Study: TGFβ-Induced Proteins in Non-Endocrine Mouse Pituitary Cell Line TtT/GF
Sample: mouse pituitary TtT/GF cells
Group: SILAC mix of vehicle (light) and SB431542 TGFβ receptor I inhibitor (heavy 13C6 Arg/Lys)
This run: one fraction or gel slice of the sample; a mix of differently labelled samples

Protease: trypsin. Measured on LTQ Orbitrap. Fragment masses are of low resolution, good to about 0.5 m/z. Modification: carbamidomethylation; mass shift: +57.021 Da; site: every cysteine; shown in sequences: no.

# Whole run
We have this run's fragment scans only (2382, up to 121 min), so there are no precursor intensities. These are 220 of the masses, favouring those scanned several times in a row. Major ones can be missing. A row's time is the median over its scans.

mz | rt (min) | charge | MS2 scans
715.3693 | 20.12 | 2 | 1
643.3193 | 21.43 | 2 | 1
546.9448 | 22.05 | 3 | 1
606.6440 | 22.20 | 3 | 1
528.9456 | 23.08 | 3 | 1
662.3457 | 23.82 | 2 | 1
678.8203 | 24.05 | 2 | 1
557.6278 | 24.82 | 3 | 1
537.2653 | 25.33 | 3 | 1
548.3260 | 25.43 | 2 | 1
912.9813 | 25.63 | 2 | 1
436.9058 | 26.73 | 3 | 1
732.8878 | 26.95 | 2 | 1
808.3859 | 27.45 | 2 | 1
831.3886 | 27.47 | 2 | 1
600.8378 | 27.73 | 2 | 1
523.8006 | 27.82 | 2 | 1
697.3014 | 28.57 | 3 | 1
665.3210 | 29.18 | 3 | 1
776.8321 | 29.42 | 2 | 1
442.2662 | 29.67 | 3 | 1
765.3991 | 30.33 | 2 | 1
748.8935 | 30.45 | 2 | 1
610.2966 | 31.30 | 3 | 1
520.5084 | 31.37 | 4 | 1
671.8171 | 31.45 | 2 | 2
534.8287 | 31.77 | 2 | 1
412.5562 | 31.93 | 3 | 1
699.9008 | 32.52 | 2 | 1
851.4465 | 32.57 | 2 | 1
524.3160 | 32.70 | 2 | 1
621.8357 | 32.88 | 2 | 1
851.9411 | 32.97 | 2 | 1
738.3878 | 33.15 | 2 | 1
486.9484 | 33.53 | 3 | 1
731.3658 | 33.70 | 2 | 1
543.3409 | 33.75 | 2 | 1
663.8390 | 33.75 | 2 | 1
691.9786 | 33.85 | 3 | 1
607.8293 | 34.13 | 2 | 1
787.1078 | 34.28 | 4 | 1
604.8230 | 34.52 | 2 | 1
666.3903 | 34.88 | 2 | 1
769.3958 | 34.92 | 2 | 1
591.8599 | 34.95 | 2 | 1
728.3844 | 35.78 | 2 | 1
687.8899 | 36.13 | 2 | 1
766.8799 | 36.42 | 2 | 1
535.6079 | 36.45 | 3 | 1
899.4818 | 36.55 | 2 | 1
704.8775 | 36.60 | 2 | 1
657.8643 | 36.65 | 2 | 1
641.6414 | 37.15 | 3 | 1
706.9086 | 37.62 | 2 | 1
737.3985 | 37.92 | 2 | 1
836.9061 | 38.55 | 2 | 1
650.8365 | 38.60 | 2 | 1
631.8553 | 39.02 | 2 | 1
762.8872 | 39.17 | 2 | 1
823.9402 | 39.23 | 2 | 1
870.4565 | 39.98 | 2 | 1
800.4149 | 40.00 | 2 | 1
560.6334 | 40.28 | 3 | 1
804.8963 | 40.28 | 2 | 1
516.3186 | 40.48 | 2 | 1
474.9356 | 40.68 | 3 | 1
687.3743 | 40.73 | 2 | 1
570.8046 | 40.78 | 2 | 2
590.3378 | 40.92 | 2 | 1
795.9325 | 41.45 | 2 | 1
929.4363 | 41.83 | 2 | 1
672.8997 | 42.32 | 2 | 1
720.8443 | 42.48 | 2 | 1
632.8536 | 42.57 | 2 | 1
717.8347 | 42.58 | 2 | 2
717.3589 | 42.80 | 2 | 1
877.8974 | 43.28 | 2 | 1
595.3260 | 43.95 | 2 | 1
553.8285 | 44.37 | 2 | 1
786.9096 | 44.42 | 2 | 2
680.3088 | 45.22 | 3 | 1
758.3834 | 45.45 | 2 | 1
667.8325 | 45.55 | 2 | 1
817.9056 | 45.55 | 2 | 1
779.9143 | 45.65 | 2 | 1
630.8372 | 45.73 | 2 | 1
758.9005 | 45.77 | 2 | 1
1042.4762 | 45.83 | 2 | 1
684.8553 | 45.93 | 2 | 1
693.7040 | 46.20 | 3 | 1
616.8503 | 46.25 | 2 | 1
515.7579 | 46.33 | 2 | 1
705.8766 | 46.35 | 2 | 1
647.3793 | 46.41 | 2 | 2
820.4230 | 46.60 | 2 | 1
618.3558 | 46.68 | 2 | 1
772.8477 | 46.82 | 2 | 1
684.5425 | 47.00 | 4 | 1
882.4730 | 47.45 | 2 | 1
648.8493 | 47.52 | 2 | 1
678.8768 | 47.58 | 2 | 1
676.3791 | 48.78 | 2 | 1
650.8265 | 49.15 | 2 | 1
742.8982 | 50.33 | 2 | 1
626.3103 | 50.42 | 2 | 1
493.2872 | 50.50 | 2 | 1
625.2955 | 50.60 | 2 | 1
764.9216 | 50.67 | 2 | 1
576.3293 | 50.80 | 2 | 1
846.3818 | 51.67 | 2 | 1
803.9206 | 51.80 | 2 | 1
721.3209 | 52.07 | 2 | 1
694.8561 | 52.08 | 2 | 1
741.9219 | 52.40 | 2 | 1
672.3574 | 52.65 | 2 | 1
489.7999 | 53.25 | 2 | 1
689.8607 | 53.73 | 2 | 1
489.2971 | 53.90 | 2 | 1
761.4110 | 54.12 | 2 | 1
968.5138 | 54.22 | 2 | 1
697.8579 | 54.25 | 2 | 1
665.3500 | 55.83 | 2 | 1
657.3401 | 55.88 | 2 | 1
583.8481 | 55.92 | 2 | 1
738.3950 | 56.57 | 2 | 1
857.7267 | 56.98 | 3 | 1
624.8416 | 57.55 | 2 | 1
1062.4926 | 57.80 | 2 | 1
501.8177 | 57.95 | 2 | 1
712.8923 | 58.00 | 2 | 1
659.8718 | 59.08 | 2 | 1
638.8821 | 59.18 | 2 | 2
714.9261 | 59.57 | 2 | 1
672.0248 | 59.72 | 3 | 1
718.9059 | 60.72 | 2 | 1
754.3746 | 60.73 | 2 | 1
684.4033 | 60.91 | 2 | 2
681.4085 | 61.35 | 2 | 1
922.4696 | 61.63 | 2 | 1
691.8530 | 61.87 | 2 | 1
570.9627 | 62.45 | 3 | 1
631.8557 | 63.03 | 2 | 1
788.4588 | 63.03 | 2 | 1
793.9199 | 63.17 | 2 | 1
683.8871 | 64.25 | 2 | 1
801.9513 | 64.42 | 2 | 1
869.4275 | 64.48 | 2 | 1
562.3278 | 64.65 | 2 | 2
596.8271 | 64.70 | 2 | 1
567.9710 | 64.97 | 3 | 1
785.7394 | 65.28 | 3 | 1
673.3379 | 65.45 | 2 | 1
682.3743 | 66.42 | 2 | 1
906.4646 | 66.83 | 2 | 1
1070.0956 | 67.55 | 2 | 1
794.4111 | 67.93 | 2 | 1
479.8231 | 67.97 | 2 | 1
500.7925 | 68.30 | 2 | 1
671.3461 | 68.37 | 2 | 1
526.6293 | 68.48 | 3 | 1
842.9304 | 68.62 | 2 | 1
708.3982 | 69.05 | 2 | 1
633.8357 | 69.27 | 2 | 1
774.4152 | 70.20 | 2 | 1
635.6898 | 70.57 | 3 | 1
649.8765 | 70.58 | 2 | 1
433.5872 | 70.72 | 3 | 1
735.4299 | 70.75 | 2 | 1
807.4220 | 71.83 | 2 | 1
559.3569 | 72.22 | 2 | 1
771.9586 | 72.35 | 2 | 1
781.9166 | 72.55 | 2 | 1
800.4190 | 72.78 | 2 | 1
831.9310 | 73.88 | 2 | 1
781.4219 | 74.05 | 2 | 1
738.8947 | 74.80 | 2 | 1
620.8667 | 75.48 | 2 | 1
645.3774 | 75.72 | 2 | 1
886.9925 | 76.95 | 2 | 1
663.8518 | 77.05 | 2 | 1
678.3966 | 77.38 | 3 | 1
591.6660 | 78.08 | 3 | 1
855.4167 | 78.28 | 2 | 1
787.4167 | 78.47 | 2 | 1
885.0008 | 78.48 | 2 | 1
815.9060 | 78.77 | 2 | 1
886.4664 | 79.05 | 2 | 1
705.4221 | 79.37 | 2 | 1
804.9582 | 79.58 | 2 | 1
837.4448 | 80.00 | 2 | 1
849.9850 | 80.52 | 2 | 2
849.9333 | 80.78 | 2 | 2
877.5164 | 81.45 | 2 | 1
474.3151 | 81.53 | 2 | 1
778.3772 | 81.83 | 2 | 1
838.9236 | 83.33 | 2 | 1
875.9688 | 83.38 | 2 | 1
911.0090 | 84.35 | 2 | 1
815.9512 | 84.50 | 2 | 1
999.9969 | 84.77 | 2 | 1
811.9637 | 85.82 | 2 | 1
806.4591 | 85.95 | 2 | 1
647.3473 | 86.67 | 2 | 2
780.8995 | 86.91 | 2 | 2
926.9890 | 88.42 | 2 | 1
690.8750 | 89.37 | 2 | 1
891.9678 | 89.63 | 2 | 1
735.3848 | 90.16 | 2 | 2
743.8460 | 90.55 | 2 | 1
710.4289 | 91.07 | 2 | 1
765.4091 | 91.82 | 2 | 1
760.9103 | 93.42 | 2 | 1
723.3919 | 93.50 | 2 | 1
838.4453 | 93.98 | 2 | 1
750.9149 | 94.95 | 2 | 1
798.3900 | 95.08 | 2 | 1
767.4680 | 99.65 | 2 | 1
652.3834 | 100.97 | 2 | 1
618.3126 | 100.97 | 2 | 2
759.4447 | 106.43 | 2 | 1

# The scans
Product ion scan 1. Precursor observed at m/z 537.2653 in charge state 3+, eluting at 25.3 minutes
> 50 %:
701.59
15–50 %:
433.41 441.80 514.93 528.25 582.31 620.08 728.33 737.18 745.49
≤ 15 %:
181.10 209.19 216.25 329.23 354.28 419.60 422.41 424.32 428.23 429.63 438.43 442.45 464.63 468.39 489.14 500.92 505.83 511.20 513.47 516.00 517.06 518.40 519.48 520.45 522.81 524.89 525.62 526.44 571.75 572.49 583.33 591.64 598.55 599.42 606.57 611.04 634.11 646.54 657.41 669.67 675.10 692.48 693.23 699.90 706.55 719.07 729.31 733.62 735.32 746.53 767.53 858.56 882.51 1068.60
Peak identities: {"209.19": "b(2)", "354.28": "b(3)-H2O", "433.41": "b(8)^2+", "441.80": "y(7)^2+", "468.39": "y(4)", "514.93": "b(9)^2+", "571.75": "b(10)^2+", "582.31": "y(5)", "583.33": "y(5) isotope", "620.08": "y(11)^2+", "692.48": "y(12)-H2O^2+", "701.59": "y(12)^2+", "728.33": "b(7)", "729.31": "b(7) isotope", "737.18": "y(13)^2+", "745.49": "y(6)", "746.53": "y(6) isotope", "882.51": "y(7)", "1068.60": "y(9)"}
Proposed sequence: HAYGLGEHYNSVTR(+6) (99%)

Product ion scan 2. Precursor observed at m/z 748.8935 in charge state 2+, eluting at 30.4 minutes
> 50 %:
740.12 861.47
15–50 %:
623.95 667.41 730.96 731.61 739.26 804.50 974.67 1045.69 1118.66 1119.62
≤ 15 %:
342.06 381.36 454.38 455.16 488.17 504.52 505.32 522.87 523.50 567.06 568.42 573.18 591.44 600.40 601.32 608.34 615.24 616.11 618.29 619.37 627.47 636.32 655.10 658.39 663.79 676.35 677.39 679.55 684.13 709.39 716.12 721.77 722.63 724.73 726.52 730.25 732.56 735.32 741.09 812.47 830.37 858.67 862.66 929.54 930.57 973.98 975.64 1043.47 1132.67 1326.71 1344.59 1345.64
Peak identities: {"454.38": "y(4)", "505.32": "b(5)-H2O", "523.50": "y(10)^2+", "568.42": "y(5)", "608.34": "a(6)", "618.29": "b(6)-H2O", "623.95": "y(12)^2+", "636.32": "b(6)", "667.41": "y(6)", "676.35": "b(7)-NH3", "740.12": "parent-H2O^2+", "804.50": "y(7)", "812.47": "b(8)-H2O", "830.37": "b(8)", "861.47": "y(8)", "862.66": "y(8) isotope", "929.54": "b(9)", "930.57": "b(9) isotope", "974.67": "y(9)", "975.64": "y(9) isotope", "1043.47": "b(10)", "1045.69": "y(10)", "1132.67": "y(11)", "1326.71": "b(13)-H2O", "1344.59": "b(13)", "1345.64": "b(13) isotope"}
Proposed sequence: YSNSALGHVNSTIK(+6) (99%)

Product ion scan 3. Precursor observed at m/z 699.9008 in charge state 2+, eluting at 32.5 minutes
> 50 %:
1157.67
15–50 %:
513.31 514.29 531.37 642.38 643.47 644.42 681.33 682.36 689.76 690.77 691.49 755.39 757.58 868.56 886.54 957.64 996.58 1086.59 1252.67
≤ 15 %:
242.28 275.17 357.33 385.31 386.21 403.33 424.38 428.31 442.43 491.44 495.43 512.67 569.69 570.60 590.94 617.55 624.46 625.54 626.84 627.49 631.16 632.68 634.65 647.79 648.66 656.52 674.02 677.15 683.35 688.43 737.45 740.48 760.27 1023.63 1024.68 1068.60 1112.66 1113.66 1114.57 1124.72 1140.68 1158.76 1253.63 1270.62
Peak identities: {"242.28": "b(2)", "275.17": "y(2)", "385.31": "y(3)-H2O", "403.33": "y(3)", "424.38": "b(4)-H2O", "442.43": "b(4)", "495.43": "b(5)-H2O", "513.31": "b(5)", "531.37": "y(4)", "624.46": "b(6)-H2O", "642.38": "b(6)", "643.47": "y(11)^2+", "644.42": "y(5)", "690.77": "parent-H2O^2+", "737.45": "b(7)-H2O", "740.48": "y(6)-NH3", "755.39": "b(7)", "757.58": "y(6)", "868.56": "b(8)", "886.54": "y(7)", "957.64": "y(8)", "996.58": "b(9)", "1068.60": "y(9)-H2O", "1086.59": "y(9)", "1124.72": "b(10)", "1140.68": "y(10)-NH3", "1157.67": "y(10)", "1158.76": "y(10) isotope", "1252.67": "b(11)", "1253.63": "b(11) isotope"}
Proposed sequence: LKAEAELLQQQK (99%)

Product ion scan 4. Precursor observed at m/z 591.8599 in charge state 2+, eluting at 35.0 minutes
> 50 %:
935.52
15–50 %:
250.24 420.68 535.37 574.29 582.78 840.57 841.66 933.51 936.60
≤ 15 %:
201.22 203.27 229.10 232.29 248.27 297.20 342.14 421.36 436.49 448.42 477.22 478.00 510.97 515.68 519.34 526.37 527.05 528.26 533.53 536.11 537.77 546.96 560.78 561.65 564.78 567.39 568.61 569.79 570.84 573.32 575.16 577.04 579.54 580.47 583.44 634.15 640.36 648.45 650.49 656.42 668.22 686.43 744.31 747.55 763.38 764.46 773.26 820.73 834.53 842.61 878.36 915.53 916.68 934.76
Peak identities: {"232.29": "y(2)-H2O", "248.27": "b(2)", "250.24": "y(2)", "436.49": "y(4)", "533.53": "b(5)", "535.37": "y(5)", "582.78": "parent-H2O^2+", "648.45": "b(6)", "650.49": "y(6)", "747.55": "b(7)", "763.38": "y(7)", "764.46": "y(7) isotope", "834.53": "b(8)", "915.53": "b(9)-H2O", "933.51": "b(9)", "935.52": "y(9)", "936.60": "y(9) isotope"}
Proposed sequence: IK(+6)GDIDVSVPK(+6) (99%)

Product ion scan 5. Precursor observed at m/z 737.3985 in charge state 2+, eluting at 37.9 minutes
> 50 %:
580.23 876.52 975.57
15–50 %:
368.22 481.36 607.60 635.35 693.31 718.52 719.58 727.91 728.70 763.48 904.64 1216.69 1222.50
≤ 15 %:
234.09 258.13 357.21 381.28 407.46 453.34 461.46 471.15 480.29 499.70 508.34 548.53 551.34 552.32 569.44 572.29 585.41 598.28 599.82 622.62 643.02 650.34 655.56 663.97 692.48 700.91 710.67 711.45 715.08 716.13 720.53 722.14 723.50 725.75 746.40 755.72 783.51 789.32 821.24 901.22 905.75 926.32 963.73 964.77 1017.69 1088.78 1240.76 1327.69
Peak identities: {"234.09": "y(2)", "258.13": "b(2)", "368.22": "b(3)-H2O", "461.46": "y(5)", "471.15": "a(4)", "481.36": "b(4)-H2O", "548.53": "y(6)", "598.28": "b(5)", "599.82": "y(12)-H2O^2+", "635.35": "y(7)", "663.97": "y(13)-H2O^2+", "711.45": "b(6)", "727.91": "parent-H2O^2+", "746.40": "y(8)-NH3", "763.48": "y(8)", "876.52": "y(9)", "975.57": "y(10)", "1088.78": "y(11)", "1216.69": "y(12)", "1240.76": "b(12)", "1327.69": "b(13)"}
Proposed sequence: EQQIVIQSSGGLSK (99%)

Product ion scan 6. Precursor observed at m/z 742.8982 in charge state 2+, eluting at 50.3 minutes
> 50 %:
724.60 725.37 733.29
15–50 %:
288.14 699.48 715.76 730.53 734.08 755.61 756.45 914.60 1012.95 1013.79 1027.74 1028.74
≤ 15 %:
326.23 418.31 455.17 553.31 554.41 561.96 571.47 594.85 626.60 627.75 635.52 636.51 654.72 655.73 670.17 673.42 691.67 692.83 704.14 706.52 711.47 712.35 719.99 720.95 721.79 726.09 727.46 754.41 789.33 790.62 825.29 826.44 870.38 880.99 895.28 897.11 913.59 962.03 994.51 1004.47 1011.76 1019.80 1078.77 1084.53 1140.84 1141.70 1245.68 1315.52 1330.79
Peak identities: {"326.23": "b(3)-H2O", "553.31": "b(5)-H2O", "571.47": "b(5)", "711.47": "b(7)-H2O", "756.45": "y(7)", "913.59": "b(9)-H2O", "914.60": "y(9)", "1011.76": "y(10)-NH3", "1141.70": "y(11)", "1245.68": "b(12)"}
Proposed sequence: ETLLNSATTSLNSK(+6) (99%)

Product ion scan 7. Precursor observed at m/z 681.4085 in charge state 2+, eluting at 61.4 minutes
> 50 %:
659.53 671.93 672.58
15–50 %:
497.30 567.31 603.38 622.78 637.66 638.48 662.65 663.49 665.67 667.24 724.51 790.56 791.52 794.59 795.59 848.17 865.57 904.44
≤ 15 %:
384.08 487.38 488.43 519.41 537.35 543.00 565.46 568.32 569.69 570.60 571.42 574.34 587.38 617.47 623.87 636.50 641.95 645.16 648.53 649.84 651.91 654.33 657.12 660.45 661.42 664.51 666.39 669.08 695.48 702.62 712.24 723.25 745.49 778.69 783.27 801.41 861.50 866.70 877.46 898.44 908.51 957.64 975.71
Peak identities: {"497.30": "y(4)", "567.31": "b(5)", "638.48": "b(6)", "667.24": "y(6)", "672.58": "parent-H2O^2+", "695.48": "b(7)", "724.51": "y(7)", "794.59": "b(8)", "865.57": "b(9)", "866.70": "b(9) isotope", "908.51": "y(9)"}
Proposed sequence: IVQLLAGVADQTK(+6) (99%)

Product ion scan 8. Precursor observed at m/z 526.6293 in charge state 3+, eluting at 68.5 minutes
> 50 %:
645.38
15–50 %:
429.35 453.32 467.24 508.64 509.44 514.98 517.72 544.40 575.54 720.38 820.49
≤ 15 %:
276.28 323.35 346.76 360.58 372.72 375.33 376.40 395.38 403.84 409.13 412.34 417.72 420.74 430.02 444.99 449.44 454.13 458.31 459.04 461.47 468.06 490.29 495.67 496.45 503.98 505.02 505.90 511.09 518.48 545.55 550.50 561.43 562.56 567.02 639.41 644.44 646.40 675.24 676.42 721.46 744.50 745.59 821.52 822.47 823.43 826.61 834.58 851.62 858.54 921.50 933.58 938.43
Peak identities: {"412.34": "y(3)-NH3", "417.72": "b(8)^2+", "429.35": "y(3)", "430.02": "y(7)^2+", "467.24": "b(9)^2+", "514.98": "y(9)^2+", "517.72": "b(10)^2+", "544.40": "y(4)", "545.55": "y(4) isotope", "550.50": "b(5)", "575.54": "b(11)^2+", "645.38": "y(5)", "646.40": "y(5) isotope", "720.38": "b(7)", "721.46": "b(7) isotope", "744.50": "y(6)", "745.59": "y(6) isotope", "834.58": "b(8)", "858.54": "y(7)", "933.58": "b(9)"}
Proposed sequence: VSHLLGINVTDFTR(+6) (90%)

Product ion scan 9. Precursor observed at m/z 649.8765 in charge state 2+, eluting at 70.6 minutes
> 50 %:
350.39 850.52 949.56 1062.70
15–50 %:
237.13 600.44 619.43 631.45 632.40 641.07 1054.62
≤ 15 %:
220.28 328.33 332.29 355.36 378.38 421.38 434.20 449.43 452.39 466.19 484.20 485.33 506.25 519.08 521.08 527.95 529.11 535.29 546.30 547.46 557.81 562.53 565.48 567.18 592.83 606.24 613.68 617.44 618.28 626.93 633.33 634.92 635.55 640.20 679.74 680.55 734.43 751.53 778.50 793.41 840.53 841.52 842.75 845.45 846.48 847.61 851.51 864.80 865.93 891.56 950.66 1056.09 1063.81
Peak identities: {"237.13": "b(2)", "332.29": "b(3)-H2O", "350.39": "b(3)", "421.38": "a(4)", "434.20": "y(4)-H2O", "449.43": "b(4)", "452.39": "y(4)", "506.25": "b(5)", "547.46": "y(5)-H2O", "565.48": "y(5)", "600.44": "y(11)^2+", "619.43": "b(6)", "641.07": "parent-H2O^2+", "680.55": "y(6)", "734.43": "b(7)", "793.41": "y(7)", "850.52": "y(8)", "851.51": "y(8) isotope", "949.56": "y(9)", "950.66": "y(9) isotope", "1062.70": "y(10)", "1063.81": "y(10) isotope"}
Proposed sequence: VHLVGIDIFTGK (99%)

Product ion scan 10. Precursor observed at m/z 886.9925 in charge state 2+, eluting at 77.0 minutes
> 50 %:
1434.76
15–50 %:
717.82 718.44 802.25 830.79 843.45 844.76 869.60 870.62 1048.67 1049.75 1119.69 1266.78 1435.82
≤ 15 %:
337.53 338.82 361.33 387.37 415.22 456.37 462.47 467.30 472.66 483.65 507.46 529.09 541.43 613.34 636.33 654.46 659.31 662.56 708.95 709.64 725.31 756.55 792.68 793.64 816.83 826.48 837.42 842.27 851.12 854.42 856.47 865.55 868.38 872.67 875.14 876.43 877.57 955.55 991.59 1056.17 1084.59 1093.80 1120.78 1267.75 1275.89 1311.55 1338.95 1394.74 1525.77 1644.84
Peak identities: {"361.33": "y(3)", "462.47": "y(4)", "507.46": "b(6)", "636.33": "b(7)-H2O", "654.46": "b(7)", "662.56": "y(6)", "717.82": "y(14)^2+", "725.31": "b(8)", "802.25": "y(16)^2+", "830.79": "y(17)^2+", "869.60": "a(10)", "876.43": "y(8)", "991.59": "y(9)", "1048.67": "y(10)", "1049.75": "y(10) isotope", "1093.80": "b(12)-H2O", "1119.69": "y(11)", "1120.78": "y(11) isotope", "1266.78": "y(12)", "1267.75": "y(12) isotope", "1394.74": "b(15)-H2O", "1434.76": "y(14)", "1435.82": "y(14) isotope", "1525.77": "b(16)"}
Proposed sequence: IGPAPAFAGDTISLTITK (99%)

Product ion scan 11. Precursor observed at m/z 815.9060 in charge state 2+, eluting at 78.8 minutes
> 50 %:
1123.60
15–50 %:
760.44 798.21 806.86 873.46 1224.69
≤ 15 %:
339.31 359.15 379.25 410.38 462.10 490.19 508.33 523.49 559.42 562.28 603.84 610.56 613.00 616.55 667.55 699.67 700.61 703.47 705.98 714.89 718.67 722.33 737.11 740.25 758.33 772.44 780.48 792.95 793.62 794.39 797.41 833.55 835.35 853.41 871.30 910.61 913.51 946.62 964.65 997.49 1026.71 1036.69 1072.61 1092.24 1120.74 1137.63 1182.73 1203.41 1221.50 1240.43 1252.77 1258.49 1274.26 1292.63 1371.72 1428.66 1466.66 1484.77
Peak identities: {"379.25": "b(4)", "559.42": "y(4)", "616.55": "y(5)", "703.47": "y(6)", "740.25": "b(7)-H2O", "758.33": "b(7)", "760.44": "y(7)", "806.86": "parent-H2O^2+", "853.41": "b(8)-H2O", "871.30": "b(8)", "873.46": "y(8)", "997.49": "b(10)-H2O", "1036.69": "y(9)", "1072.61": "b(11)", "1137.63": "y(10)", "1252.77": "y(11)", "1258.49": "b(12)", "1371.72": "b(13)", "1466.66": "b(14)-H2O", "1484.77": "b(14)"}
Proposed sequence: GGTYDTYIGSGWLIK (99%)

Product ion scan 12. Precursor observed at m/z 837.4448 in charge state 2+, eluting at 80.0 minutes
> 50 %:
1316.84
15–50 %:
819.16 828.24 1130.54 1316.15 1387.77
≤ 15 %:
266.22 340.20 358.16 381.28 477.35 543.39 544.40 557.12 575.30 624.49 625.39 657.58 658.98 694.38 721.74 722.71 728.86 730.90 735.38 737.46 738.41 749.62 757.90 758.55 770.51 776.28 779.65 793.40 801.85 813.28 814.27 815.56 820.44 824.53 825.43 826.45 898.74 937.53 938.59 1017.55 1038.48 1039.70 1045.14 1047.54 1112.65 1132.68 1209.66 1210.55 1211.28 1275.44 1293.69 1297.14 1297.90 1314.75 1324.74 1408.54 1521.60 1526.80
Peak identities: {"266.22": "y(2)", "340.20": "b(4)-H2O", "358.16": "b(4)", "381.28": "y(3)", "544.40": "y(4)", "658.98": "y(11)^2+", "694.38": "y(12)^2+", "770.51": "y(6)", "776.28": "b(8)", "828.24": "parent-H2O^2+", "1017.55": "b(10)", "1112.65": "b(11)-H2O", "1130.54": "b(11)", "1132.68": "y(9)", "1293.69": "b(12)", "1316.84": "y(11)", "1387.77": "y(12)", "1408.54": "b(13)"}
Proposed sequence: ASQAPSSFQLLYDLK(+6) (99%)

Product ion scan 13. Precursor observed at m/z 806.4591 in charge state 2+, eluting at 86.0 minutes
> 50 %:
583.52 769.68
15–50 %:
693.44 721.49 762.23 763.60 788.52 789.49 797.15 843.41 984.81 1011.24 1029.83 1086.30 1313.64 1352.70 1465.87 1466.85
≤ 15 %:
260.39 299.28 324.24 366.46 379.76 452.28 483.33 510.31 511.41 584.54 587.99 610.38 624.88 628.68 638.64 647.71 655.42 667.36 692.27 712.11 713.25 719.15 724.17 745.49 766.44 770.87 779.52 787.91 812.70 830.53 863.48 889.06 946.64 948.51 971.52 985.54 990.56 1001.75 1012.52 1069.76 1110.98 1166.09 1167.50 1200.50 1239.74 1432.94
Peak identities: {"260.39": "y(2)", "299.28": "b(3)", "510.31": "b(5)-NH3", "583.52": "y(5)", "584.54": "y(5) isotope", "610.38": "b(6)-H2O", "721.49": "y(12)^2+", "769.68": "y(6)", "770.87": "y(6) isotope", "797.15": "parent-H2O^2+", "843.41": "b(8)", "984.81": "y(8)", "1001.75": "a(9)", "1012.52": "b(9)-NH3", "1029.83": "b(9)", "1239.74": "b(11)", "1313.64": "y(11)", "1352.70": "b(12)", "1465.87": "b(13)", "1466.85": "b(13) isotope"}
Proposed sequence: VAQLDTSQWPLLLK (99%)

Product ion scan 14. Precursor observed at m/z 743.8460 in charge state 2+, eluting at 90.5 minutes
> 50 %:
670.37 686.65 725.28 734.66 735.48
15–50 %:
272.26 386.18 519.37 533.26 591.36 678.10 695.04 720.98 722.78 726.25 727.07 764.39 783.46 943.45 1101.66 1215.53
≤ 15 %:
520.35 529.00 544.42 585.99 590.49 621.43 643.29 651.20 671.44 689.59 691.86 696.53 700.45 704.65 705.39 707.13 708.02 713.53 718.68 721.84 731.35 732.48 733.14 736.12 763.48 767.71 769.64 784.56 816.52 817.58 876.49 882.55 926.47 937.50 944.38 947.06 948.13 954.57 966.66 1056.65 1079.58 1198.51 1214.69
Peak identities: {"272.26": "y(2)", "386.18": "y(3)", "529.00": "y(8)^2+", "533.26": "y(4)", "585.99": "y(9)^2+", "670.37": "y(5)", "671.44": "y(5) isotope", "686.65": "y(11)^2+", "734.66": "parent-H2O^2+", "783.46": "y(6)", "784.56": "y(6) isotope", "926.47": "y(7)-NH3 or a(8)", "943.45": "y(7)", "944.38": "y(7) isotope", "954.57": "b(8)", "1056.65": "y(8)", "1198.51": "b(10)-NH3", "1215.53": "b(10)"}
Proposed sequence: DSNNLCLHFNPR (99%)

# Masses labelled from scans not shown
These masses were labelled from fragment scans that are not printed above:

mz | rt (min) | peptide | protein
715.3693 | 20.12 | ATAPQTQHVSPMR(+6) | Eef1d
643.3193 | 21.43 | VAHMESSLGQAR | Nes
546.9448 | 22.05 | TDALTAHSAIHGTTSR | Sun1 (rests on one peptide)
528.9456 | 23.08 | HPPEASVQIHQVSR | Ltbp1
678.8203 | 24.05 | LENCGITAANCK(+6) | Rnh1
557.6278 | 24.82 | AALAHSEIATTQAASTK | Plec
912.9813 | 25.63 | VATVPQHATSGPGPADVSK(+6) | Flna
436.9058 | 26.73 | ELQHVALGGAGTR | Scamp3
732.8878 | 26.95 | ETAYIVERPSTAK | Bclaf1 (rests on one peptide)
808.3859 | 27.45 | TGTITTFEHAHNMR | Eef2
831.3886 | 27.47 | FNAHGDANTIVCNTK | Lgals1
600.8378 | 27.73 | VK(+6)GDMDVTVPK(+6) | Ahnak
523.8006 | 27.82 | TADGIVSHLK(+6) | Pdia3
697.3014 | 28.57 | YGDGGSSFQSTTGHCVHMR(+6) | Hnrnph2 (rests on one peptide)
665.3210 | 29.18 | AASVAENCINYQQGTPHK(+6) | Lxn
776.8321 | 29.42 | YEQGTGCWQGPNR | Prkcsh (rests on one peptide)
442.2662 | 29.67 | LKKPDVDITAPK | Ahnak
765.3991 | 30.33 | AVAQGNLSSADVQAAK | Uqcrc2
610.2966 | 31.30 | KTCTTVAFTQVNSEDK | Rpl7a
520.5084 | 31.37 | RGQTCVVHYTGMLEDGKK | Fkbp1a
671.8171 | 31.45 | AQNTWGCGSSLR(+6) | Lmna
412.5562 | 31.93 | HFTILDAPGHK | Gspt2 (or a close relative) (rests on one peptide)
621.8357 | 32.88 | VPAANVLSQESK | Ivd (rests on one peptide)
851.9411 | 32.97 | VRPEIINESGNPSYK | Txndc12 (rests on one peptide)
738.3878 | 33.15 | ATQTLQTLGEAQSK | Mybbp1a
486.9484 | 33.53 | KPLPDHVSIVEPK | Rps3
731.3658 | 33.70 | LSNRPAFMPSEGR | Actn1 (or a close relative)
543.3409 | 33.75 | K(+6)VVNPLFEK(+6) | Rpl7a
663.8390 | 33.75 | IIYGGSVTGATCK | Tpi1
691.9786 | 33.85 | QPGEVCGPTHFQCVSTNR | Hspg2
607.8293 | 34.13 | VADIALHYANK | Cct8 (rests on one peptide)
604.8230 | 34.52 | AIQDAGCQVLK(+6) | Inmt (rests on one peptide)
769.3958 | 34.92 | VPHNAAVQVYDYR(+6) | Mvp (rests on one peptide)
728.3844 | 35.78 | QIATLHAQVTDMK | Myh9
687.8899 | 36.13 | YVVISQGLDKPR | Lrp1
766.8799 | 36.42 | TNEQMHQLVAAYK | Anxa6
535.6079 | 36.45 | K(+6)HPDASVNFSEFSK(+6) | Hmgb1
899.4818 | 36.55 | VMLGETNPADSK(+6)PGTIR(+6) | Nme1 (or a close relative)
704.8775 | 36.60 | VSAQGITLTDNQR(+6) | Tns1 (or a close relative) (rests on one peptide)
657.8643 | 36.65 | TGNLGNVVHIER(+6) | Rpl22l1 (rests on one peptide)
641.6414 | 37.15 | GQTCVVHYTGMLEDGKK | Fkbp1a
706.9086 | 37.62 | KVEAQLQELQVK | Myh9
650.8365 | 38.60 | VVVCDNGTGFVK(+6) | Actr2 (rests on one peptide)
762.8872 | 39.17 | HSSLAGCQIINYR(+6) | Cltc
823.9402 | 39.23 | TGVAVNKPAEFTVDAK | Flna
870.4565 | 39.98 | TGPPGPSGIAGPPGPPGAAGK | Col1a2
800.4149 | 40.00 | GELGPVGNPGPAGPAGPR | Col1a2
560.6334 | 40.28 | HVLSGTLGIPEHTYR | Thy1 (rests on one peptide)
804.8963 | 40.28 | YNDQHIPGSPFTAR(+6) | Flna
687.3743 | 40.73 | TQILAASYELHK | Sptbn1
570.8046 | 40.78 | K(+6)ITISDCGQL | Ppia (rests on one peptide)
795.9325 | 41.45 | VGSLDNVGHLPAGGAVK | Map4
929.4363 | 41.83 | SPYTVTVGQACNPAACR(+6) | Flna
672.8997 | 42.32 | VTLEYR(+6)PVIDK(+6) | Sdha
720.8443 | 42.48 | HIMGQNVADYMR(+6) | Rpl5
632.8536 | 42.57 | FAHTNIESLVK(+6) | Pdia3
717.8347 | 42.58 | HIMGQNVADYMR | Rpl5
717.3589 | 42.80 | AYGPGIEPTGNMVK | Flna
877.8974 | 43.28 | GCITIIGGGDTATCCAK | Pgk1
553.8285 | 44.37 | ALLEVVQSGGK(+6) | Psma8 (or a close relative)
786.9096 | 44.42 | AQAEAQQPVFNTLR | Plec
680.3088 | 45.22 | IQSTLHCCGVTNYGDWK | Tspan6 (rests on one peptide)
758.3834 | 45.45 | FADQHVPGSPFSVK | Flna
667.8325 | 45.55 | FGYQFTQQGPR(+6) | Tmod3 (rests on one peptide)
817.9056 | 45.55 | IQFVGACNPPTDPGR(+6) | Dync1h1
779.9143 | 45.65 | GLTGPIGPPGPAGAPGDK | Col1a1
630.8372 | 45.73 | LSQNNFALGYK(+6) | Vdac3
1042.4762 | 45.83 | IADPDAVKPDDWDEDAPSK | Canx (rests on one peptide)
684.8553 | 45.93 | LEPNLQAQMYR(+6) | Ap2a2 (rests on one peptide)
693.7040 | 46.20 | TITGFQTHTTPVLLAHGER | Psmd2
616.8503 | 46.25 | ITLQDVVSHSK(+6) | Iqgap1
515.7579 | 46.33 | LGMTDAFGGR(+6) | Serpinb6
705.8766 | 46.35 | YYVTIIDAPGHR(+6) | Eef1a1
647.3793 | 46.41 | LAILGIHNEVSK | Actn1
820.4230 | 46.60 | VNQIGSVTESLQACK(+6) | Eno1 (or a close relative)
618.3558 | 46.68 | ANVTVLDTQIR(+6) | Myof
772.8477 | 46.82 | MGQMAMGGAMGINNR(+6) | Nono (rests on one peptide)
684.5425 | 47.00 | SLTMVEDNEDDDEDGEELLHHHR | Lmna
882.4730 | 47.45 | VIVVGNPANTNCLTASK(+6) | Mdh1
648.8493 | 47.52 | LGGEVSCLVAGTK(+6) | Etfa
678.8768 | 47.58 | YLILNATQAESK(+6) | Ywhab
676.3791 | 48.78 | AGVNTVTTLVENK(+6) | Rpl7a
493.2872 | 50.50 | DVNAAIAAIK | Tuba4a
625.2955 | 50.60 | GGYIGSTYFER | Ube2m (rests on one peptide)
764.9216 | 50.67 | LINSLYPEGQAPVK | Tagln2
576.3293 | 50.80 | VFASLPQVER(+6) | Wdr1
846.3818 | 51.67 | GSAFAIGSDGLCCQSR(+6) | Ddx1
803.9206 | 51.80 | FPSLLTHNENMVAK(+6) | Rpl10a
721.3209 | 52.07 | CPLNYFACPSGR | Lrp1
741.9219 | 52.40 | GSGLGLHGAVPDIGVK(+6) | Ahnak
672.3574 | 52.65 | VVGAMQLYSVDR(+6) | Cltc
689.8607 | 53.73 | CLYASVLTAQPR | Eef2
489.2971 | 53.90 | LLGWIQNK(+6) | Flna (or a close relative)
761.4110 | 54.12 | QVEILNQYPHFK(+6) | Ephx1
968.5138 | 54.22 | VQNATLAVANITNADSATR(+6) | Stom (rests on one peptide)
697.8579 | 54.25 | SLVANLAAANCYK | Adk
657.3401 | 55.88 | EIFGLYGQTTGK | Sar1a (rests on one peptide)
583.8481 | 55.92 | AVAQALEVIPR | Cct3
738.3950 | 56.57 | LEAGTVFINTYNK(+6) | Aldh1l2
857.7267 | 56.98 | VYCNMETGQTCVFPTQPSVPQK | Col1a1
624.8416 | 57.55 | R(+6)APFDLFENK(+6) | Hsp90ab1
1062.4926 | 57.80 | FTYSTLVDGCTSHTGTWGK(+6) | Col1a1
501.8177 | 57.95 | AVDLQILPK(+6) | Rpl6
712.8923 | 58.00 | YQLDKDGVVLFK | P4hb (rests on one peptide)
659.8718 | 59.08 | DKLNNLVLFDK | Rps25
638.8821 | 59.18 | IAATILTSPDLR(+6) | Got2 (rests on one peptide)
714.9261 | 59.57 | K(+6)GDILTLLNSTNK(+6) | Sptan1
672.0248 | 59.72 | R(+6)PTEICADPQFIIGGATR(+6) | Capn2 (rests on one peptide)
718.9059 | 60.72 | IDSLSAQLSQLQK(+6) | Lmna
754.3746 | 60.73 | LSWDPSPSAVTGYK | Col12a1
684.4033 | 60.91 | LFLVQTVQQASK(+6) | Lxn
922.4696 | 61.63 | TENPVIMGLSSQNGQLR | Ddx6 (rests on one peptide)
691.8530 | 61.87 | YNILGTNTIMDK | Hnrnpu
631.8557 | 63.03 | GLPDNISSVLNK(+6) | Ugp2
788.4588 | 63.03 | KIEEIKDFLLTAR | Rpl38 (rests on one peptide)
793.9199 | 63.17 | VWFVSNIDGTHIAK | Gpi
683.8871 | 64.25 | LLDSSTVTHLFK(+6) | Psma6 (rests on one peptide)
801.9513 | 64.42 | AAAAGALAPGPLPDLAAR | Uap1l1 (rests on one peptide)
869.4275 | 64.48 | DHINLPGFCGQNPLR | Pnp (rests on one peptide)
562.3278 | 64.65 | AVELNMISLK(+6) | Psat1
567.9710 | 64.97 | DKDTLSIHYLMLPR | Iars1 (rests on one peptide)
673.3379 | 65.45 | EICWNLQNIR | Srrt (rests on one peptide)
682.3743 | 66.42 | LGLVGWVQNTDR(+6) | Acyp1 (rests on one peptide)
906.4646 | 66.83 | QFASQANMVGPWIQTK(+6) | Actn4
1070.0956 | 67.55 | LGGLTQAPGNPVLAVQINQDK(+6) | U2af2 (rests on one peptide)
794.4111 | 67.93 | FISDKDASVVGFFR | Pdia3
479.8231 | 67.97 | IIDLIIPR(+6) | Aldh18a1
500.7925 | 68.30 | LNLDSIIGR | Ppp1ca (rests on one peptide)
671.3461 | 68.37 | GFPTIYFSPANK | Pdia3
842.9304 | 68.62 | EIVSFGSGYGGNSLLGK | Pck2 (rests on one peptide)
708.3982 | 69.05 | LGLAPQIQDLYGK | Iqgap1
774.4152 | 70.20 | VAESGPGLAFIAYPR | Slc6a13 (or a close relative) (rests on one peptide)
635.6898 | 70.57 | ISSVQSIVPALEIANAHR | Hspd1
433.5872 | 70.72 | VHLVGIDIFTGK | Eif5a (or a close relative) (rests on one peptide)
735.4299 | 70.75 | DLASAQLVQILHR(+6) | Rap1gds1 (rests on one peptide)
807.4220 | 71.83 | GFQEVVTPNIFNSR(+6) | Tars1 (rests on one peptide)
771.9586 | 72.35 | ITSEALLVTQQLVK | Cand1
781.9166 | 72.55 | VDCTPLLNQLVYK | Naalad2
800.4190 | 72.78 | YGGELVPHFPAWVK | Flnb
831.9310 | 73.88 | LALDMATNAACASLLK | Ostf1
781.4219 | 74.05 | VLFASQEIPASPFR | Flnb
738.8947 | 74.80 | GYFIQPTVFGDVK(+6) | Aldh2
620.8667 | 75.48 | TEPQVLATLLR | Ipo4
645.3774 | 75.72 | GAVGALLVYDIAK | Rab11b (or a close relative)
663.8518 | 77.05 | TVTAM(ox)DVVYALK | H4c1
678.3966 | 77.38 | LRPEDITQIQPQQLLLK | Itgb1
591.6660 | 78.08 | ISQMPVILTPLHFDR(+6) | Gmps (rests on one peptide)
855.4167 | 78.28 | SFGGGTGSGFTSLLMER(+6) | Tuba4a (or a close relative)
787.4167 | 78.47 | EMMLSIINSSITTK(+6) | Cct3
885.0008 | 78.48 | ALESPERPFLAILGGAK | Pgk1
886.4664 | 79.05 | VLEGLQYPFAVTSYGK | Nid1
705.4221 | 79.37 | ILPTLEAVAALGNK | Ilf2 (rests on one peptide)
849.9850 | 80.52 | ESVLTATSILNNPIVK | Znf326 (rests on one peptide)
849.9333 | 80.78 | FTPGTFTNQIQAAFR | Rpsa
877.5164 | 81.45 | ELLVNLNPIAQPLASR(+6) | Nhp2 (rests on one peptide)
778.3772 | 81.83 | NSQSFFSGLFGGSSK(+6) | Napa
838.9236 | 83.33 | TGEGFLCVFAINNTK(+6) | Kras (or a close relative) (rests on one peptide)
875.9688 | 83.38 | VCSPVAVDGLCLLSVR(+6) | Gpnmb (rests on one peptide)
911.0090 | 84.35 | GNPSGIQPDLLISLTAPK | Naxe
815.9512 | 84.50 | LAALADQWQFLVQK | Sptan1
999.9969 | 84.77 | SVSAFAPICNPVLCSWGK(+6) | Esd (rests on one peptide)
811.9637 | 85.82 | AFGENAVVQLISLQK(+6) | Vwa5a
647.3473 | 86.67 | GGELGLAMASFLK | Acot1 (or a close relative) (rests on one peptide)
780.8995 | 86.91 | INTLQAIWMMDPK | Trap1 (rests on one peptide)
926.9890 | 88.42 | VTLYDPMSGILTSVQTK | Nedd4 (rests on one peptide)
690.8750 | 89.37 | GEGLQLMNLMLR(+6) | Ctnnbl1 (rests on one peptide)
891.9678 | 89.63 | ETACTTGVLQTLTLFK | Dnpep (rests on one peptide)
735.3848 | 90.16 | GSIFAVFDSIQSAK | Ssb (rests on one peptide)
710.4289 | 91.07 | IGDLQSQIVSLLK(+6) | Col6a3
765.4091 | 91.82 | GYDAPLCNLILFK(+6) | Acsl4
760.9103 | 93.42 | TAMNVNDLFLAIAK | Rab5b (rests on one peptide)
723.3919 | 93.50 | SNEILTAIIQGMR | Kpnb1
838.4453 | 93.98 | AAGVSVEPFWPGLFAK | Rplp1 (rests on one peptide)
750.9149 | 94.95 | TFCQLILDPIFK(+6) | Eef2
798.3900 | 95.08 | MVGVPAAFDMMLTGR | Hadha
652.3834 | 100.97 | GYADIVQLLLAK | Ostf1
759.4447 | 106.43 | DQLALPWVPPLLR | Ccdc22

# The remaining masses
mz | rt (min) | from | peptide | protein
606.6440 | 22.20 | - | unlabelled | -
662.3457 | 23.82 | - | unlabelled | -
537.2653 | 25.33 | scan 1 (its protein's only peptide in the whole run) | HAYGLGEHYNSVTR(+6) | Otud6b (rests on one peptide)
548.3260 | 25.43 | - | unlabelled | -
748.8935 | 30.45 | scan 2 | YSNSALGHVNSTIK(+6) | Rtn4
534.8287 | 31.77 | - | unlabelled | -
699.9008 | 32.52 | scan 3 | LKAEAELLQQQK | Plec
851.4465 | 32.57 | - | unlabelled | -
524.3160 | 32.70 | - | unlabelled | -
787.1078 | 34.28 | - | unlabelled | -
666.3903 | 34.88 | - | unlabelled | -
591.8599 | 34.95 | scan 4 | IK(+6)GDIDVSVPK(+6) | Ahnak
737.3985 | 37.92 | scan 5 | EQQIVIQSSGGLSK | Hspa9
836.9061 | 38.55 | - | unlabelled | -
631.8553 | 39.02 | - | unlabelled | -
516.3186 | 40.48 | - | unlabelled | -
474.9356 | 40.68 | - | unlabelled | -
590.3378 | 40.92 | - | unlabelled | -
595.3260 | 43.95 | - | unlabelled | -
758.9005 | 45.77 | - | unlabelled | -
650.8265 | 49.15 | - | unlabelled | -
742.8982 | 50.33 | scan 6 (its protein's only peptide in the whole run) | ETLLNSATTSLNSK(+6) | Cct4 (rests on one peptide)
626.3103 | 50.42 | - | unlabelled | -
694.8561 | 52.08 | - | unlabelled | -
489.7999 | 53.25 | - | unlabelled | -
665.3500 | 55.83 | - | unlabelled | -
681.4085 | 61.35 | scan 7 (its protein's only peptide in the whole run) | IVQLLAGVADQTK(+6) | Slc25a12 (rests on one peptide)
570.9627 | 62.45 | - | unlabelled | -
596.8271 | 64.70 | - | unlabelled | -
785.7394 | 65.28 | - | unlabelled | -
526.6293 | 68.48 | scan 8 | VSHLLGINVTDFTR(+6) | Myh9
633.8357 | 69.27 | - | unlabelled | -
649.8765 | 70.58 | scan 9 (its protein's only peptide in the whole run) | VHLVGIDIFTGK | Eif5a (or a close relative) (rests on one peptide)
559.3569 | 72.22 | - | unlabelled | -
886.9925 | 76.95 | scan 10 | IGPAPAFAGDTISLTITK | Fbln2
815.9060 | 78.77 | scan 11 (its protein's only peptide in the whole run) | GGTYDTYIGSGWLIK | Fkbp10 (rests on one peptide)
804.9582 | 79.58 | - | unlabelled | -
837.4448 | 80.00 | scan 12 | ASQAPSSFQLLYDLK(+6) | Mthfd1
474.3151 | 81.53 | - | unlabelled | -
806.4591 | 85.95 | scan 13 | VAQLDTSQWPLLLK | Dkc1
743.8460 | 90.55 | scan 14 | DSNNLCLHFNPR | Lgals1
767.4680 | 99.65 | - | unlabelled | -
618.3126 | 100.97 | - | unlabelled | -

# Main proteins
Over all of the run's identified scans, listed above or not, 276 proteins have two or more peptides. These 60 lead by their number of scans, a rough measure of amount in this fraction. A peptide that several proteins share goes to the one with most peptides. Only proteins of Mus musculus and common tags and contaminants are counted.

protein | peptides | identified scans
Plectin (Plec, Q9QXS1) | 27 | 48
Filamin-A (Flna, Q8BTM8) | 28 | 47
AHNAK nucleoprotein (Ahnak, E9Q616) | 22 | 31
Fibronectin (Fn1, P11276) | 19 | 28
Filamin-B (Flnb, Q80X90) | 14 | 22
Talin-1 (Tln1, P26039) | 12 | 19
Collagen alpha-1(I) chain (Col1a1, P11087) | 10 | 16
Clathrin heavy chain 1 (Cltc, Q68FD5) | 12 | 15
Myosin-9 (Myh9, Q8VDD5) | 9 | 14
Actin, cytoplasmic 2 (Actg1, P63260) (or a close relative) | 6 | 14
ATP synthase F(1) complex catalytic subunit beta, mitochondrial (Atp5f1b, P56480) | 9 | 13
Collagen alpha-2(I) chain (Col1a2, Q01149) | 9 | 13
Prelamin-A/C (Lmna, P48678) | 7 | 13
Prolow-density lipoprotein receptor-related protein 1 (Lrp1, Q91ZX7) | 9 | 12
Alpha-enolase (Eno1, P17182) | 4 | 12
Galectin-1 (Lgals1, P16045) | 2 | 12
Filamin-C (Flnc, Q8VHX6) | 8 | 11
Elongation factor 1-alpha 1 (Eef1a1, P10126) | 7 | 11
Alpha-actinin-1 (Actn1, Q7TPR4) | 7 | 11
Phosphoglycerate kinase 1 (Pgk1, P09411) | 6 | 11
Cytoplasmic dynein 1 heavy chain 1 (Dync1h1, Q9JHU4) | 6 | 10
Heat shock cognate 71 kDa protein (Hspa8, P63017) | 6 | 10
Spectrin alpha chain, non-erythrocytic 1 (Sptan1, P16546) | 7 | 9
Tubulin beta-4B chain (Tubb4b, P68372) | 6 | 9
Myoferlin (Myof, Q69ZN7) | 5 | 9
Lamin-B1 (Lmnb1, P14733) | 4 | 9
Small ribosomal subunit protein RACK1 (Rack1, P68040) | 4 | 9
Staphylococcal nuclease domain-containing protein 1 (Snd1, Q78PY7) | 4 | 9
Dolichyl-diphosphooligosaccharide--protein glycosyltransferase subunit 1 (Rpn1, Q91YQ5) | 4 | 9
Elongation factor 2 (Eef2, P58252) | 6 | 8
Stress-70 protein, mitochondrial (Hspa9, P38647) | 6 | 8
Endoplasmic reticulum chaperone BiP (Hspa5, P20029) | 6 | 8
Far upstream element-binding protein 2 (Khsrp, Q3U0V1) | 6 | 8
Vinculin (Vcl, Q64727) | 5 | 8
Eukaryotic initiation factor 4A-I (Eif4a1, P60843) | 4 | 8
T-complex protein 1 subunit beta (Cct2, P80314) | 3 | 8
Histone H4 (H4c1, P62806) | 5 | 7
Protein disulfide-isomerase A3 (Pdia3, P27773) | 5 | 7
Spectrin beta chain, non-erythrocytic 1 (Sptbn1, Q62261) | 5 | 7
Myb-binding protein 1A (Mybbp1a, Q7TPV4) | 5 | 7
Glucose-6-phosphate isomerase (Gpi, P06745) | 5 | 7
60 kDa heat shock protein, mitochondrial (Hspd1, P63038) | 4 | 7
Elongation factor 1-delta (Eef1d, P57776) | 4 | 7
Heterogeneous nuclear ribonucleoprotein M (Hnrnpm, Q9D0E1) | 4 | 7
Fatty acid synthase (Fasn, P19096) | 4 | 7
Heterogeneous nuclear ribonucleoprotein A3 (Hnrnpa3, Q8BG05) | 4 | 7
Heat shock 70 kDa protein 4 (Hspa4, Q61316) | 4 | 7
Leucine-rich repeat-containing protein 59 (Lrrc59, Q922Q8) | 3 | 7
Heat shock protein HSP 90-alpha (Hsp90aa1, P07901) | 5 | 6
Tubulin alpha-4A chain (Tuba4a, P68368) | 5 | 6
Pyruvate kinase PKM (Pkm, P52480) | 5 | 6
Importin-5 (Ipo5, Q8BKC5) | 4 | 6
Poly(rC)-binding protein 1 (Pcbp1, P60335) | 4 | 6
Nucleoside diphosphate kinase A (Nme1, P15532) | 4 | 6
ATP-dependent 6-phosphofructokinase, liver type (Pfkl, P12382) | 4 | 6
Unconventional myosin-Ic (Myo1c, Q9WTI7) | 4 | 6
Vimentin (Vim, P20152) | 4 | 6
von Willebrand factor A domain-containing protein 5A (Vwa5a, Q99KC8) | 4 | 6
Phosphoserine aminotransferase (Psat1, Q99K85) | 4 | 6
Delta-1-pyrroline-5-carboxylate synthase (Aldh18a1, Q9Z110) | 4 | 6